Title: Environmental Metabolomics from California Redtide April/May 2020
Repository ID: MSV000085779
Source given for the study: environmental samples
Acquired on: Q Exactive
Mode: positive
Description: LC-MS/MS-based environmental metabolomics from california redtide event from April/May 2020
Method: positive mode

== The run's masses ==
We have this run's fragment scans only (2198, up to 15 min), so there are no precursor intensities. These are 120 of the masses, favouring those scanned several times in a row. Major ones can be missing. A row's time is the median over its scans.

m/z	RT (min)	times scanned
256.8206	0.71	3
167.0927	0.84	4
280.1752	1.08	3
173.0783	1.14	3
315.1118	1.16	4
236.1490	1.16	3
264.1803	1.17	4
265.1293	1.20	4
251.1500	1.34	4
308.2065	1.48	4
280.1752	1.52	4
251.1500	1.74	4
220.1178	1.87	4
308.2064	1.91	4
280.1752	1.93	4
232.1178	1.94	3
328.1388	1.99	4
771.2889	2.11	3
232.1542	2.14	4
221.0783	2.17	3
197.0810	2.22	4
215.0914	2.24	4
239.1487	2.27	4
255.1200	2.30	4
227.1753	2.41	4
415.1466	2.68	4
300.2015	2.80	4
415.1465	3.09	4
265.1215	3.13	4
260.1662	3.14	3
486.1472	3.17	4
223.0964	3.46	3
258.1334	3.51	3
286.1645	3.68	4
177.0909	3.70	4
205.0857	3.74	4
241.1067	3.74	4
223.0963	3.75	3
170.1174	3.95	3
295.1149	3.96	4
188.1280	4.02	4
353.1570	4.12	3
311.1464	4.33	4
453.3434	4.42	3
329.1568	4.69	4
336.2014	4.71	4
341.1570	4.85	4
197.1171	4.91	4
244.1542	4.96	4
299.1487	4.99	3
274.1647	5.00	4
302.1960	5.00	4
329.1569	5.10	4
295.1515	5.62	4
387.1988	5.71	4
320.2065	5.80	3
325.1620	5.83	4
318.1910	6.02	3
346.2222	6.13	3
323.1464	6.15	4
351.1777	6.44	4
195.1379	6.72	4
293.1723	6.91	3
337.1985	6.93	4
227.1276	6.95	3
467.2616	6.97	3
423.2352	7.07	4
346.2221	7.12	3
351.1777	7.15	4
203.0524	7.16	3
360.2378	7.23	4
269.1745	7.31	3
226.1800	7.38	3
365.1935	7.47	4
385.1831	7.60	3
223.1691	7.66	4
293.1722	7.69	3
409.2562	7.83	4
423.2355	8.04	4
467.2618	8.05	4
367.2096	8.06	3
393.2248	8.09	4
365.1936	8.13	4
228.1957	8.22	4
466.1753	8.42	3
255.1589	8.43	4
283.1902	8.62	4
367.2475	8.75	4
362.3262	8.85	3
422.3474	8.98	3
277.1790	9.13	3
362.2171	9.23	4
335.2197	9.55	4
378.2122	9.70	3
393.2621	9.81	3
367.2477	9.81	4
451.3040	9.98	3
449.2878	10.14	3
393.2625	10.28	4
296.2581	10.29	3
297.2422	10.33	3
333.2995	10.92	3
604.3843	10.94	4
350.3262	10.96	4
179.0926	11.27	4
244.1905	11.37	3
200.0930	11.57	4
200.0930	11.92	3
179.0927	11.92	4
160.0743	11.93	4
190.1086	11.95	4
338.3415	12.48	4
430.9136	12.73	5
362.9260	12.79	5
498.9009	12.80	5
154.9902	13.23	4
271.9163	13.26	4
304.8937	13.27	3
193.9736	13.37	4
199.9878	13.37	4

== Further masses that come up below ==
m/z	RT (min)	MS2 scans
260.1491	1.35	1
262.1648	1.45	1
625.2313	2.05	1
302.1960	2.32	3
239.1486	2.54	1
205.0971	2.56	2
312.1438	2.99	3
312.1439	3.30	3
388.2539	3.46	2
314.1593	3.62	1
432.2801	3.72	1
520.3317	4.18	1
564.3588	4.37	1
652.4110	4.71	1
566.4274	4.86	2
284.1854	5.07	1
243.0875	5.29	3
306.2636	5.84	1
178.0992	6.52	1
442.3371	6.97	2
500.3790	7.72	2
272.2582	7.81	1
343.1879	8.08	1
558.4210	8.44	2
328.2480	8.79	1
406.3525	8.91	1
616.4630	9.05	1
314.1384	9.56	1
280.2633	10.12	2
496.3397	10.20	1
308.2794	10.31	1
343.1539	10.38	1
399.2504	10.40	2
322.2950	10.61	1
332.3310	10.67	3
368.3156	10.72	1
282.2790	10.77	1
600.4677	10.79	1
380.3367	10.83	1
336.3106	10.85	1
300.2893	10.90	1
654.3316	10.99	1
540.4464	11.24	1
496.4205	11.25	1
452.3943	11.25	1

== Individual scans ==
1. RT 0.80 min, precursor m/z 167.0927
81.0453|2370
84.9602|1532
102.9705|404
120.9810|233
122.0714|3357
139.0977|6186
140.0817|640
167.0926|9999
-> Tentatively 4-amino-5-formamidomethyl-2-methylpyrimidine, Cc1ncc(CNC=O)c(N)n1 (C7H10N4O, [M+H]+).
Possible structures for C7H10N4O [M+H]+ (probability):
4-amino-5-formamidomethyl-2-methylpyrimidine, Cc1ncc(CNC=O)c(N)n1 65%
not listed 35%
Peak assignments:
167.0926: C7H11N4O+ precursor
140.0817: C6H10N3O+ loss of HCN
139.0977: C6H11N4+ loss of CO
122.0714: C6H8N3+ loss of CH3NO
81.0453: C4H5N2+ loss of C3H6N2O

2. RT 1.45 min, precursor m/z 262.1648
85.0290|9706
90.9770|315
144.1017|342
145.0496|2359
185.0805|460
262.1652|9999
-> Fragments are those of a acylcarnitine. Mass fits CAR 5:0;O, C12H23NO5, as [M+H]+. The places of the oxygens and of any double bond are not determined.
Peak assignments:
262.1652: C12H24NO5+ precursor
185.0805: C9H13O4+
145.0496: C6H9O4+
85.0290: C4H5O2+

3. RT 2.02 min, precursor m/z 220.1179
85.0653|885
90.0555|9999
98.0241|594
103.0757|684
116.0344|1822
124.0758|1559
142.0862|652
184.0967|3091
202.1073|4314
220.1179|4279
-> [M+H]+, C9H17NO5, CC(C)(CO)C(O)C(=O)NCCC(=O)O, pantothenic acid [level 2]. (Organooxygen compounds).
Peak assignments:
220.1179: C9H18NO5+ precursor
202.1073: C9H16NO4+ loss of H2O
184.0967: C9H14NO3+ loss of 2 H2O
142.0862: C7H12NO2+ loss of C2H6O3
124.0758: C7H10NO+
116.0344: C4H6NO3+ (*C(=O)NCCC(=O)O)
103.0757: C5H11O2+ (*C(O)C(C)(C)CO)
98.0241: C4H4NO2+
90.0555: C3H8NO2+
85.0653: C5H9O+

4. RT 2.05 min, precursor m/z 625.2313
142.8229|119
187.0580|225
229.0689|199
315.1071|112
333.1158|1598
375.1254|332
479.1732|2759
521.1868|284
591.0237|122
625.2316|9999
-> [M+Na]+ of C24H42O17; a weak lead is CC1OC(OC2C(OC3C(OC4C(O)OC(C)C(O)C4O)OC(C)C(O)C3O)OC(C)C(O)C2O)C(O)C(O)C1O or something close to it. Class: Organooxygen compounds.
Peak assignments:
625.2316: C24H42NaO17+ precursor
521.1868: C22H33O14+
479.1732: C18H32NaO13+
333.1158: C12H22NaO9+
315.1071: C14H19O8+
229.0689: C8H14NaO6+
187.0580: C6H12NaO5+

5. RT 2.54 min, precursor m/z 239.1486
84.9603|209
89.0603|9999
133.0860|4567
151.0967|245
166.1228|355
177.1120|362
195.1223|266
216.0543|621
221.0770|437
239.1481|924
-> [M+H]+ of C10H22O6, probably pentaethylene glycol, OCCOCCOCCOCCOCCO. Class: Organooxygen compounds.
Possible structures for C10H22O6 [M+H]+ (probability):
pentaethylene glycol, OCCOCCOCCOCCOCCO 84%
not listed 16%
Peak assignments:
239.1481: C10H23O6+ precursor
133.0860: C6H13O3+ (*CCOCCOCCO)
89.0603: C4H9O2+ (*CCOCCO)

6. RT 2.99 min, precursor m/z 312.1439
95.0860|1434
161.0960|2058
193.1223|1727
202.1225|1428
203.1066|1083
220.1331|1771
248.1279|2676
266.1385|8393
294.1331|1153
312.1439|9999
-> [M+H]+ of 3-Pyrrolidineacetic acid, 2-carboxy-4-[(1Z,3E,5R)-5-carboxy-1-methyl-1,3-hexadien-1-yl]-, (2S,3S,4S)- (C15H21NO6); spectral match. C(=CC(C)C(=O)O)C=C(C)C1CNC(C(=O)O)C1CC(=O)O. Compound class: Carboxylic acids and derivatives.
Peak assignments:
312.1439: C15H22NO6+ precursor
266.1385: C14H20NO4+ loss of CH2O2
248.1279: C14H18NO3+ loss of CH2O2 + H2O
220.1331: C13H18NO2+ loss of C2H4O4
203.1066: C13H15O2+
202.1225: C13H16NO+
193.1223: C12H17O2+
161.0960: C11H13O+
95.0860: C7H11+

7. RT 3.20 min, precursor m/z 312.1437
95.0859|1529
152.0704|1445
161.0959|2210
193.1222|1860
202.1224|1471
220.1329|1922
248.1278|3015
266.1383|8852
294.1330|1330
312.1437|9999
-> Tentatively Domoic acid, CC(=CC=CC(C)C(=O)O)C1CNC(C(=O)O)C1CC(=O)O (C15H21NO6, [M+H]+). Class: Carboxylic acids and derivatives.
Possible structures for C15H21NO6 [M+H]+ (probability):
Domoic acid, CC(=CC=CC(C)C(=O)O)C1CNC(C(=O)O)C1CC(=O)O 56%
not listed 44%
Peak assignments:
312.1437: C15H22NO6+ precursor
266.1383: C14H20NO4+ loss of CH2O2
248.1278: C14H18NO3+ loss of CH2O2 + H2O
220.1329: C13H18NO2+ loss of C2H4O4
202.1224: C13H16NO+
193.1222: C12H17O2+
161.0959: C11H13O+
152.0704: C8H10NO2+
95.0859: C7H11+

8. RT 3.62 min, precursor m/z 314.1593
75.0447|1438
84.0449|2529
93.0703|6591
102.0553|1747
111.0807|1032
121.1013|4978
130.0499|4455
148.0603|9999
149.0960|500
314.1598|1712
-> C15H23NO6, [M+H]+, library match (level 2). SMILES CC(=CCNC(CCC(=O)O)C(=O)O)CCC=C(C)C(=O)O Isomers are not excluded.
Peak assignments:
314.1598: C15H24NO6+ precursor
149.0960: C10H13O+
148.0603: C5H10NO4+ (*NC(CCC(=O)O)C(=O)O)
130.0499: C5H8NO3+
111.0807: C7H11O+
102.0553: C4H8NO2+
93.0703: C7H9+
84.0449: C4H6NO+
75.0447: C3H7O2+

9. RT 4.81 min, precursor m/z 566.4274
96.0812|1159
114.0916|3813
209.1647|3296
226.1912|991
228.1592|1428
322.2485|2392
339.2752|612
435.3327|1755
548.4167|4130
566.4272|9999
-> Tentatively O=C1CCCCCNC(=O)CCCCCNC(=O)CCCCCNC(=O)CCCCCNC(=O)CCCCCN1 (C30H55N5O5, [M+H]+).
Possible structures for C30H55N5O5 [M+H]+ (probability):
O=C1CCCCCNC(=O)CCCCCNC(=O)CCCCCNC(=O)CCCCCNC(=O)CCCCCN1 58%
not listed 42%
Peak assignments:
566.4272: C30H56N5O5+ precursor
548.4167: C30H54N5O4+ loss of H2O
435.3327: C24H43N4O3+
339.2752: C18H35N4O2+
228.1592: C12H22NO3+
226.1912: C12H24N3O+
209.1647: C12H21N2O+
114.0916: C6H12NO+
96.0812: C6H10N+

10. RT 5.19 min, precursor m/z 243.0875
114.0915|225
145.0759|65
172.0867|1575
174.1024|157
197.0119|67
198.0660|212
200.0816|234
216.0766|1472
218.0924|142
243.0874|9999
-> [M+H]+, C12H10N4O2, Cc1cc2nc3[nH]c(=O)[nH]c(=O)c3nc2cc1C, lumichrome [level 2]. Class: Organoheterocyclic compounds > Pteridines and derivatives.
Peak assignments:
243.0874: C12H11N4O2+ precursor
216.0766: C11H10N3O2+ loss of HCN
200.0816: C11H10N3O+ loss of HNCO
198.0660: C11H8N3O+ loss of CH3NO
172.0867: C10H10N3+ loss of C2HNO2

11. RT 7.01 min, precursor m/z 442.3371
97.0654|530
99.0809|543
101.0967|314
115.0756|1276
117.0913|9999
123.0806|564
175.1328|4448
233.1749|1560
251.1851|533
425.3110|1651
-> Likely PPG (7), CC(O)COC(C)COC(C)COC(C)COC(C)COC(C)COC(C)CO or a close isomer (C21H44O8, [M+NH4]+). Class: Organooxygen compounds.
Possible structures for C21H44O8 [M+NH4]+ (probability):
PPG (7), CC(O)COC(C)COC(C)COC(C)COC(C)COC(C)COC(C)CO 43%
OCCCOCCCOCCCOCCCOCCCOCCCOCCCO 10%
CC(O)COCC(C)OCC(C)OCC(C)OCC(C)OCC(C)OCC(C)O 7%
not listed 40%
Peak assignments:
425.3110: C21H45O8+ loss of NH3
251.1851: C12H27O5+
233.1749: C12H25O4+
175.1328: C9H19O3+
117.0913: C6H13O2+
115.0756: C6H11O2+
99.0809: C6H11O+
97.0654: C6H9O+

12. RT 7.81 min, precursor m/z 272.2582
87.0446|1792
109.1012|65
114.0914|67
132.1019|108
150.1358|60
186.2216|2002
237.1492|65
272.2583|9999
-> Likely 3-carboxypropyl-decyl-dimethylazanium, CCCCCCCCCC[N+](C)(C)CCCC(=O)O or a close isomer (C16H34NO2, [M]+). Class: Fatty Acyls.
Peak assignments:
272.2583: C16H34NO2+ precursor
186.2216: C12H28N+ loss of C4H6O2
132.1019: C6H14NO2+
87.0446: C4H7O2+

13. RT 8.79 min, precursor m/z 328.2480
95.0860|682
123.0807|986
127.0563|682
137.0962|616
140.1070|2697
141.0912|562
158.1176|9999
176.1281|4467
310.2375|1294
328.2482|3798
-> Level 3: C18H33NO4 | [M+H]+ | CC(C)CC1NC(=O)CCCCCCCC(C)OC(=O)CC1O or isomer.
Peak assignments:
328.2482: C18H34NO4+ precursor
310.2375: C18H32NO3+ loss of H2O
176.1281: C8H18NO3+
158.1176: C8H16NO2+
140.1070: C8H14NO+

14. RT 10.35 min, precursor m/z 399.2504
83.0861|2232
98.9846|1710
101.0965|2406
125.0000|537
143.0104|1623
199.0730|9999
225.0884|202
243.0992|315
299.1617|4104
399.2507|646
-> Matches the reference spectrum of Tri(butoxyethyl)phosphate. Formula C18H39O7P, ion [M+H]+, structure CCCCOCCOP(=O)(OCCOCCCC)OCCOCCCC. Belongs to Organic acids and derivatives / Organic phosphoric acids and derivatives.
Peak assignments:
399.2507: C18H40O7P+ precursor
299.1617: C12H28O6P+ (*OP(=O)(OCCOCCCC)OCCOCCCC)
243.0992: C8H20O6P+
225.0884: C8H18O5P+
199.0730: C6H16O5P+
143.0104: C2H8O5P+
125.0000: C2H6O4P+
101.0965: C6H13O+ (*CCOCCCC)
98.9846: H4O4P+
83.0861: C6H11+

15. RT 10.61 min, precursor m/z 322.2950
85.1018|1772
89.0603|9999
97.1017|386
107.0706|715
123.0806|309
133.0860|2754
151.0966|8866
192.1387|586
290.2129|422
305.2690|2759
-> [M+NH4]+ of C17H36O4; a weak lead is 2-[2-(2-undecoxyethoxy)ethoxy]ethanol, CCCCCCCCCCCOCCOCCOCCO or something close to it. Class: Organooxygen compounds.
Peak assignments:
305.2690: C17H37O4+ loss of NH3
151.0966: C6H15O4+
107.0706: C4H11O3+
85.1018: C6H13+

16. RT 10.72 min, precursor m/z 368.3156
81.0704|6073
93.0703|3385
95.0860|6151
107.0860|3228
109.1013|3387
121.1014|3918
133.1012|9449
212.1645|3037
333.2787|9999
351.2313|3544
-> Tentatively the lipid FA 20:1 amide of glycine (C22H41NO3, [M+H]+).
Peak assignments:
333.2787: C22H37O2+ loss of H2O + NH3
212.1645: C12H22NO2+
133.1012: C10H13+
109.1013: C8H13+
107.0860: C8H11+
95.0860: C7H11+
93.0703: C7H9+
81.0704: C6H9+

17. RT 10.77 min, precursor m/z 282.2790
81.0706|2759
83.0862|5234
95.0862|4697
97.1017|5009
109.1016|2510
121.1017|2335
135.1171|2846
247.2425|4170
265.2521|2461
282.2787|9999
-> Tentatively the lipid FA 18:1 amide (C18H35NO, [M+H]+).
Peak assignments:
282.2787: C18H36NO+ precursor
247.2425: C18H31+ loss of H2O + NH3
135.1171: C10H15+
109.1016: C8H13+
97.1017: C7H13+
95.0862: C7H11+
83.0862: C6H11+
81.0706: C6H9+

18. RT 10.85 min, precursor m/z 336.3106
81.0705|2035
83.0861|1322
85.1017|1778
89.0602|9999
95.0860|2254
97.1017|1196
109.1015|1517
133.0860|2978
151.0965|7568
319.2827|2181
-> Likely Triethylene Glycol Monododecyl Ether, CCCCCCCCCCCCOCCOCCOCCO or a close isomer (C18H38O4, [M+NH4]+). Class: Organooxygen compounds.
Peak assignments:
151.0965: C6H15O4+
109.1015: C8H13+
97.1017: C7H13+
95.0860: C7H11+
85.1017: C6H13+
83.0861: C6H11+
81.0705: C6H9+

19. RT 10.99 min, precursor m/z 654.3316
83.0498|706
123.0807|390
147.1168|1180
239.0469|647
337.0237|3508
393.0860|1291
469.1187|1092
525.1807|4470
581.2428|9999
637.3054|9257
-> Tentatively CC(C)(C)c1ccc(OP2(=O)OCC3(CO2)COP(=O)(Oc2ccc(C(C)(C)C)cc2C(C)(C)C)OC3)c(C(C)(C)C)c1 (C33H50O8P2, [M+NH4]+). Class: Organic phosphoric acids and derivatives.
Possible structures for C33H50O8P2 [M+NH4]+ (probability):
CC(C)(C)c1ccc(OP2(=O)OCC3(CO2)COP(=O)(Oc2ccc(C(C)(C)C)cc2C(C)(C)C)OC3)c(C(C)(C)C)c1 66%
not listed 34%
Peak assignments:
637.3054: C33H51O8P2+ loss of NH3
581.2428: C29H43O8P2+ loss of C4H11N
525.1807: C25H35O8P2+
469.1187: C21H27O8P2+
393.0860: C15H23O8P2+
337.0237: C11H15O8P2+
239.0469: C11H12O4P+
147.1168: C11H15+
83.0498: C5H7O+

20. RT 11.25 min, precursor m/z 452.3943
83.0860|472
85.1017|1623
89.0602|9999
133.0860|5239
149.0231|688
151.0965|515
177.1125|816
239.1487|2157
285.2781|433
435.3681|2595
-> [M+NH4]+ of C24H50O6; a weak lead is CCCCCCCCCCCCCCOCCOCCOCCOCCOCCO or something close to it. Class: Organooxygen compounds.
Peak assignments:
435.3681: C24H51O6+ loss of NH3
239.1487: C10H23O6+
151.0965: C6H15O4+
85.1017: C6H13+
83.0860: C6H11+

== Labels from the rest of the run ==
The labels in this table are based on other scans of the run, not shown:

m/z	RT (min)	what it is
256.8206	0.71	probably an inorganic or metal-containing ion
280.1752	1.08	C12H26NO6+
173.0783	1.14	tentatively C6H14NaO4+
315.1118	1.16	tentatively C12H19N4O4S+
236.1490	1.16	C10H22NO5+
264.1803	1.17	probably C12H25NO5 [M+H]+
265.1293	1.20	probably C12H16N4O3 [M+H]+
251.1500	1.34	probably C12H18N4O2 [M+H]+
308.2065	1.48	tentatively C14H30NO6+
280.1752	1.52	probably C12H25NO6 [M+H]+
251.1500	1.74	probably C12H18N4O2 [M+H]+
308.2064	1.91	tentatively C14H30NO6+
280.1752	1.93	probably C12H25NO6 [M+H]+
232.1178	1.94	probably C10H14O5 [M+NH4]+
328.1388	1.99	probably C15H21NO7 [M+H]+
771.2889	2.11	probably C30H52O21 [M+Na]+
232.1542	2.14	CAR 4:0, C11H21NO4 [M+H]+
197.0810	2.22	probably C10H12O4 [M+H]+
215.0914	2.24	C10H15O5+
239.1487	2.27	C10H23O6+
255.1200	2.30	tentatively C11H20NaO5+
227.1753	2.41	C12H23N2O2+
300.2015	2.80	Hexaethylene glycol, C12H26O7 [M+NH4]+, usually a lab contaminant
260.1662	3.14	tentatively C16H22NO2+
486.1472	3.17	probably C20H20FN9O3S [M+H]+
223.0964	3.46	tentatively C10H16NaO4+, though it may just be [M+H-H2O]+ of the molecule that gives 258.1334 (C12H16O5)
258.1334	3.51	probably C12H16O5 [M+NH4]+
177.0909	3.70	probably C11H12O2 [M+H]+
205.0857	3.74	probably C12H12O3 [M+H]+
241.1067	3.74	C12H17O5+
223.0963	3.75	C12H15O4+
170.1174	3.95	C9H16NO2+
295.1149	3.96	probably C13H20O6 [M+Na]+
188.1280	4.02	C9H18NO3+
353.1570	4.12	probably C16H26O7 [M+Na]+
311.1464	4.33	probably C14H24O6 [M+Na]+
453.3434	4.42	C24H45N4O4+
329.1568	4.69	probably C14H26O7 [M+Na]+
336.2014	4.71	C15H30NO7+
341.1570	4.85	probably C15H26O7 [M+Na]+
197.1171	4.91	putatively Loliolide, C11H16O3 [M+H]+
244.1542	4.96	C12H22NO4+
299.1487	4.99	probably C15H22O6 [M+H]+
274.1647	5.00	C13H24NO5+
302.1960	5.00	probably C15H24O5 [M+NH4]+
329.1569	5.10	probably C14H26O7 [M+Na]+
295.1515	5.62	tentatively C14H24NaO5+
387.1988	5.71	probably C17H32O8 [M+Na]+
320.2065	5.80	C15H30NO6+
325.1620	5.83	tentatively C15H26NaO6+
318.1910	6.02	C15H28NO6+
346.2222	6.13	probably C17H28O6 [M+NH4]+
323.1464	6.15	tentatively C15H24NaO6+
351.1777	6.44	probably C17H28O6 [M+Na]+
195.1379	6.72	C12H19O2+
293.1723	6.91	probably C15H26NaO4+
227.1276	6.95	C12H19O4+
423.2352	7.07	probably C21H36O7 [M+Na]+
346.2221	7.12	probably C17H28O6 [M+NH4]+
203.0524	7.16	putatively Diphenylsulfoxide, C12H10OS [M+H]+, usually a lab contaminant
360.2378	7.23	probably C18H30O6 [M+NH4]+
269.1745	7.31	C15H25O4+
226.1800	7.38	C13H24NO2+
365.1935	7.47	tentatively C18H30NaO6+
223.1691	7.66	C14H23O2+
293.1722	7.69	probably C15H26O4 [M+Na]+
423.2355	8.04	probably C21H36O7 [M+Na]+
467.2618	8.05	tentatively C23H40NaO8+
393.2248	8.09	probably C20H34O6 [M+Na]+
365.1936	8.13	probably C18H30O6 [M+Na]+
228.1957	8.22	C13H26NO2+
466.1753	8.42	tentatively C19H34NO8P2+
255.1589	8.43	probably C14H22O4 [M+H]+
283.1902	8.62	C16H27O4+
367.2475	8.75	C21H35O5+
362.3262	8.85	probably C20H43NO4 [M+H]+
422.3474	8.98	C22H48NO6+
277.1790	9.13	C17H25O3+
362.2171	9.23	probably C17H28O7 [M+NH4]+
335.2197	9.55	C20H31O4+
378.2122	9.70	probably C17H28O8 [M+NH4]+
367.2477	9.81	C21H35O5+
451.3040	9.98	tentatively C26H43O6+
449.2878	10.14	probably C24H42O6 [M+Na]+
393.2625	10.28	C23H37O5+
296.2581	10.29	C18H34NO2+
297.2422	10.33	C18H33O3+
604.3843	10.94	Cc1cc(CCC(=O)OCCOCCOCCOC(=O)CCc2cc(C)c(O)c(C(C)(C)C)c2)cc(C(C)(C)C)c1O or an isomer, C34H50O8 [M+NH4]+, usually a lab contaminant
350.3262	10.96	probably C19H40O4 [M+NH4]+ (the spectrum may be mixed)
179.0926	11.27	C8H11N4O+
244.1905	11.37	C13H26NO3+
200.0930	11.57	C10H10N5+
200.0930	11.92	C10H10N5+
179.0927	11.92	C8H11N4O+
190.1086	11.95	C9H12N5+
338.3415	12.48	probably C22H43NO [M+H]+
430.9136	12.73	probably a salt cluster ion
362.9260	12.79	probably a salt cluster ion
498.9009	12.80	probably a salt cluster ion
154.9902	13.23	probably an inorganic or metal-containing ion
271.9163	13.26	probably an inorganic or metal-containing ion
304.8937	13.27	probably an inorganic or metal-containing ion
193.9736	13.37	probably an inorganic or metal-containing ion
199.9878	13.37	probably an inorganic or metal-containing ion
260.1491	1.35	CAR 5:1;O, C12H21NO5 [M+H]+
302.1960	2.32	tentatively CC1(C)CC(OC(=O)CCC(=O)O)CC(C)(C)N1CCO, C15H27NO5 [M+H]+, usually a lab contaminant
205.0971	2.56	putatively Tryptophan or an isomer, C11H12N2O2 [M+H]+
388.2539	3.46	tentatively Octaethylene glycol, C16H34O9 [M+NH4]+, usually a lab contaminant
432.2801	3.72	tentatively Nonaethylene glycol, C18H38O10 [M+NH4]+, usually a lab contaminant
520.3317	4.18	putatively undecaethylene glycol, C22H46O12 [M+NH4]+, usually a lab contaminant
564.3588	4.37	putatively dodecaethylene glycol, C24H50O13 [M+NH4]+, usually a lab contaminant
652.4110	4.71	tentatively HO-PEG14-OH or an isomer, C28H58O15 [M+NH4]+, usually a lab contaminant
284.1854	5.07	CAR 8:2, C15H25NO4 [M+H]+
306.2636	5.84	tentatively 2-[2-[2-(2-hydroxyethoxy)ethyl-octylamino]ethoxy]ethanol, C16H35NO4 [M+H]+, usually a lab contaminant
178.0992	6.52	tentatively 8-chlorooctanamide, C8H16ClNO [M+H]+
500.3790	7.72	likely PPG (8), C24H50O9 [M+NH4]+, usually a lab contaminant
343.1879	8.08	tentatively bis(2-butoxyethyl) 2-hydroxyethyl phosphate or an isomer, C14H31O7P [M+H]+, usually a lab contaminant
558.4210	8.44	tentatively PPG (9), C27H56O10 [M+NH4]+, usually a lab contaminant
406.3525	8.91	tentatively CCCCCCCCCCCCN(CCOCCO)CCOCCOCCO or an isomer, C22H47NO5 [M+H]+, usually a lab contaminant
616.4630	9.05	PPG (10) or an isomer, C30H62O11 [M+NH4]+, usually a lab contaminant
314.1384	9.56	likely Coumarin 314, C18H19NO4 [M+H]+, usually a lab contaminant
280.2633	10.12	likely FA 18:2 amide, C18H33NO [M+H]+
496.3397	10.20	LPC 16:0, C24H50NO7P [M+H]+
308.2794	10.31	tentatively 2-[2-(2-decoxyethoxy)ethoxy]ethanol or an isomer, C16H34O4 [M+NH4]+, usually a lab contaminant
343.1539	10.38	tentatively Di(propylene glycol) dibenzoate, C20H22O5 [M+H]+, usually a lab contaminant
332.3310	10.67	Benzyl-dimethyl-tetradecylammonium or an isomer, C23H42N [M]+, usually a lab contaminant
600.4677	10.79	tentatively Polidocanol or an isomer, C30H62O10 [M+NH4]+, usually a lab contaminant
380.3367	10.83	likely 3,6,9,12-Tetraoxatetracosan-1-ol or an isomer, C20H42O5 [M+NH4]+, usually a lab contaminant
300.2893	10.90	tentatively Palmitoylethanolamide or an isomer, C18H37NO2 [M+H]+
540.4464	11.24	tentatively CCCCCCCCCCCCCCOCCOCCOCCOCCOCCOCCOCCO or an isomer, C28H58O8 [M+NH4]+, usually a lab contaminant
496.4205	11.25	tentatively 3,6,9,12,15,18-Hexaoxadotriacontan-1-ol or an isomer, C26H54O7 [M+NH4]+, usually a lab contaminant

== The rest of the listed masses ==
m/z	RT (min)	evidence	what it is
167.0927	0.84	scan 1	tentatively 4-amino-5-formamidomethyl-2-methylpyrimidine, C7H10N4O [M+H]+
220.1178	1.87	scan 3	putatively pantothenic acid, C9H17NO5 [M+H]+
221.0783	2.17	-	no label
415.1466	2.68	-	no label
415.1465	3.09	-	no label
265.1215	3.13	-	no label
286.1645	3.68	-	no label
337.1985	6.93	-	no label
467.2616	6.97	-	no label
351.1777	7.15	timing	probably [M+Na]+ of the molecule that gives 346.2221 (C17H28O6)
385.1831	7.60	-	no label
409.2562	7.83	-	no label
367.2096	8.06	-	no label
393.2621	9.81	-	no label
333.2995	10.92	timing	probably [M+H]+ of the molecule that gives 350.3262 (C19H40O4)
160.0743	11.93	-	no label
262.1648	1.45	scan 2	CAR 5:0;O, C12H23NO5 [M+H]+
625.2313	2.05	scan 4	tentatively CC1OC(OC2C(OC3C(OC4C(O)OC(C)C(O)C4O)OC(C)C(O)C3O)OC(C)C(O)C2O)C(O)C(O)C1O or an isomer, C24H42O17 [M+Na]+
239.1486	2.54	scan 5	likely pentaethylene glycol, C10H22O6 [M+H]+, usually a lab contaminant
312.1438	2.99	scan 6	putatively 3-Pyrrolidineacetic acid, 2-carboxy-4-[(1Z,3E,5R)-5-carboxy-1-methyl-1,3-hexadien-1-yl]-, (2S,3S,4S)-, C15H21NO6 [M+H]+
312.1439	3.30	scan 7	tentatively Domoic acid, C15H21NO6 [M+H]+
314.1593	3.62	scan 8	putatively CC(=CCNC(CCC(=O)O)C(=O)O)CCC=C(C)C(=O)O, C15H23NO6 [M+H]+
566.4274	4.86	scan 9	tentatively O=C1CCCCCNC(=O)CCCCCNC(=O)CCCCCNC(=O)CCCCCNC(=O)CCCCCN1, C30H55N5O5 [M+H]+, usually a lab contaminant
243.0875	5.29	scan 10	putatively lumichrome, C12H10N4O2 [M+H]+
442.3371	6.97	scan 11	likely PPG (7) or an isomer, C21H44O8 [M+NH4]+, usually a lab contaminant
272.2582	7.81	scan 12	likely 3-carboxypropyl-decyl-dimethylazanium or an isomer, C16H34NO2 [M]+, usually a lab contaminant
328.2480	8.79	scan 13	tentatively CC(C)CC1NC(=O)CCCCCCCC(C)OC(=O)CC1O or an isomer, C18H33NO4 [M+H]+
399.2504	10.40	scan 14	putatively Tri(butoxyethyl)phosphate, C18H39O7P [M+H]+, usually a lab contaminant
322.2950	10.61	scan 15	tentatively 2-[2-(2-undecoxyethoxy)ethoxy]ethanol or an isomer, C17H36O4 [M+NH4]+, usually a lab contaminant
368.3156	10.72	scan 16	tentatively FA 20:1 amide of glycine, C22H41NO3 [M+H]+
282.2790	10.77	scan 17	tentatively FA 18:1 amide, C18H35NO [M+H]+, usually a lab contaminant
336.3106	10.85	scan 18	likely Triethylene Glycol Monododecyl Ether or an isomer, C18H38O4 [M+NH4]+, usually a lab contaminant
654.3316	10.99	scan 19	tentatively CC(C)(C)c1ccc(OP2(=O)OCC3(CO2)COP(=O)(Oc2ccc(C(C)(C)C)cc2C(C)(C)C)OC3)c(C(C)(C)C)c1, C33H50O8P2 [M+NH4]+, usually a lab contaminant
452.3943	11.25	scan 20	tentatively CCCCCCCCCCCCCCOCCOCCOCCOCCOCCO or an isomer, C24H50O6 [M+NH4]+, usually a lab contaminant

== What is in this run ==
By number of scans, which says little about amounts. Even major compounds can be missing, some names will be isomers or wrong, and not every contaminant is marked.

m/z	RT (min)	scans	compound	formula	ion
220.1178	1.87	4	putatively pantothenic acid	C9H17NO5	[M+H]+
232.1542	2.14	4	CAR 4:0	C11H21NO4	[M+H]+
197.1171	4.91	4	putatively Loliolide	C11H16O3	[M+H]+
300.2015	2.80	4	Hexaethylene glycol, usually a lab contaminant	C12H26O7	[M+NH4]+
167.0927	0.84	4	tentatively 4-amino-5-formamidomethyl-2-methylpyrimidine	C7H10N4O	[M+H]+
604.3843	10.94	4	Cc1cc(CCC(=O)OCCOCCOCCOC(=O)CCc2cc(C)c(O)c(C(C)(C)C)c2)cc(C(C)(C)C)c1O or an isomer, usually a lab contaminant	C34H50O8	[M+NH4]+
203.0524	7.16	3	putatively Diphenylsulfoxide, usually a lab contaminant	C12H10OS	[M+H]+
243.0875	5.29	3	putatively lumichrome	C12H10N4O2	[M+H]+
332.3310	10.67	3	Benzyl-dimethyl-tetradecylammonium or an isomer, usually a lab contaminant	C23H42N	[M]+
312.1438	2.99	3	putatively 3-Pyrrolidineacetic acid, 2-carboxy-4-[(1Z,3E,5R)-5-carboxy-1-methyl-1,3-hexadien-1-yl]-, (2S,3S,4S)-	C15H21NO6	[M+H]+
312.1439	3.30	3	tentatively Domoic acid	C15H21NO6	[M+H]+
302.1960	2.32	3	tentatively CC1(C)CC(OC(=O)CCC(=O)O)CC(C)(C)N1CCO, usually a lab contaminant	C15H27NO5	[M+H]+
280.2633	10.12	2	likely FA 18:2 amide	C18H33NO	[M+H]+
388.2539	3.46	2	tentatively Octaethylene glycol, usually a lab contaminant	C16H34O9	[M+NH4]+
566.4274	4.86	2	tentatively O=C1CCCCCNC(=O)CCCCCNC(=O)CCCCCNC(=O)CCCCCNC(=O)CCCCCN1, usually a lab contaminant	C30H55N5O5	[M+H]+
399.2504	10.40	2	putatively Tri(butoxyethyl)phosphate, usually a lab contaminant	C18H39O7P	[M+H]+
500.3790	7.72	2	likely PPG (8), usually a lab contaminant	C24H50O9	[M+NH4]+
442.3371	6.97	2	likely PPG (7) or an isomer, usually a lab contaminant	C21H44O8	[M+NH4]+
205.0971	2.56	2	putatively Tryptophan or an isomer	C11H12N2O2	[M+H]+
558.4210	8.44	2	tentatively PPG (9), usually a lab contaminant	C27H56O10	[M+NH4]+
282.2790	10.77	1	tentatively FA 18:1 amide, usually a lab contaminant	C18H35NO	[M+H]+
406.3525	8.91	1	tentatively CCCCCCCCCCCCN(CCOCCO)CCOCCOCCO or an isomer, usually a lab contaminant	C22H47NO5	[M+H]+
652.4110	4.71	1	tentatively HO-PEG14-OH or an isomer, usually a lab contaminant	C28H58O15	[M+NH4]+
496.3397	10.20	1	LPC 16:0	C24H50NO7P	[M+H]+
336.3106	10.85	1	likely Triethylene Glycol Monododecyl Ether or an isomer, usually a lab contaminant	C18H38O4	[M+NH4]+
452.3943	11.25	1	tentatively CCCCCCCCCCCCCCOCCOCCOCCOCCOCCO or an isomer, usually a lab contaminant	C24H50O6	[M+NH4]+
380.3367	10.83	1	likely 3,6,9,12-Tetraoxatetracosan-1-ol or an isomer, usually a lab contaminant	C20H42O5	[M+NH4]+
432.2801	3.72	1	tentatively Nonaethylene glycol, usually a lab contaminant	C18H38O10	[M+NH4]+
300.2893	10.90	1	tentatively Palmitoylethanolamide or an isomer	C18H37NO2	[M+H]+
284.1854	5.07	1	CAR 8:2	C15H25NO4	[M+H]+
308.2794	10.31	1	tentatively 2-[2-(2-decoxyethoxy)ethoxy]ethanol or an isomer, usually a lab contaminant	C16H34O4	[M+NH4]+
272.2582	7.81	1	likely 3-carboxypropyl-decyl-dimethylazanium or an isomer, usually a lab contaminant	C16H34NO2	[M]+
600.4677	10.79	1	tentatively Polidocanol or an isomer, usually a lab contaminant	C30H62O10	[M+NH4]+
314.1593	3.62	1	putatively CC(=CCNC(CCC(=O)O)C(=O)O)CCC=C(C)C(=O)O	C15H23NO6	[M+H]+
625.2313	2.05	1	tentatively CC1OC(OC2C(OC3C(OC4C(O)OC(C)C(O)C4O)OC(C)C(O)C3O)OC(C)C(O)C2O)C(O)C(O)C1O or an isomer	C24H42O17	[M+Na]+
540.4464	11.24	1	tentatively CCCCCCCCCCCCCCOCCOCCOCCOCCOCCOCCOCCO or an isomer, usually a lab contaminant	C28H58O8	[M+NH4]+
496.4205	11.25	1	tentatively 3,6,9,12,15,18-Hexaoxadotriacontan-1-ol or an isomer, usually a lab contaminant	C26H54O7	[M+NH4]+
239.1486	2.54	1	likely pentaethylene glycol, usually a lab contaminant	C10H22O6	[M+H]+
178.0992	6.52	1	tentatively 8-chlorooctanamide	C8H16ClNO	[M+H]+
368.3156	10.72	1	tentatively FA 20:1 amide of glycine	C22H41NO3	[M+H]+
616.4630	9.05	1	PPG (10) or an isomer, usually a lab contaminant	C30H62O11	[M+NH4]+
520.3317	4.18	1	putatively undecaethylene glycol, usually a lab contaminant	C22H46O12	[M+NH4]+
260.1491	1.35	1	CAR 5:1;O	C12H21NO5	[M+H]+
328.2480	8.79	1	tentatively CC(C)CC1NC(=O)CCCCCCCC(C)OC(=O)CC1O or an isomer	C18H33NO4	[M+H]+
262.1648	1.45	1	CAR 5:0;O	C12H23NO5	[M+H]+
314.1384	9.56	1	likely Coumarin 314, usually a lab contaminant	C18H19NO4	[M+H]+
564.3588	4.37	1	putatively dodecaethylene glycol, usually a lab contaminant	C24H50O13	[M+NH4]+
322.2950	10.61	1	tentatively 2-[2-(2-undecoxyethoxy)ethoxy]ethanol or an isomer, usually a lab contaminant	C17H36O4	[M+NH4]+
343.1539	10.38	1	tentatively Di(propylene glycol) dibenzoate, usually a lab contaminant	C20H22O5	[M+H]+
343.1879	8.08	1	tentatively bis(2-butoxyethyl) 2-hydroxyethyl phosphate or an isomer, usually a lab contaminant	C14H31O7P	[M+H]+
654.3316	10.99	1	tentatively CC(C)(C)c1ccc(OP2(=O)OCC3(CO2)COP(=O)(Oc2ccc(C(C)(C)C)cc2C(C)(C)C)OC3)c(C(C)(C)C)c1, usually a lab contaminant	C33H50O8P2	[M+NH4]+
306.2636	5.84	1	tentatively 2-[2-[2-(2-hydroxyethoxy)ethyl-octylamino]ethoxy]ethanol, usually a lab contaminant	C16H35NO4	[M+H]+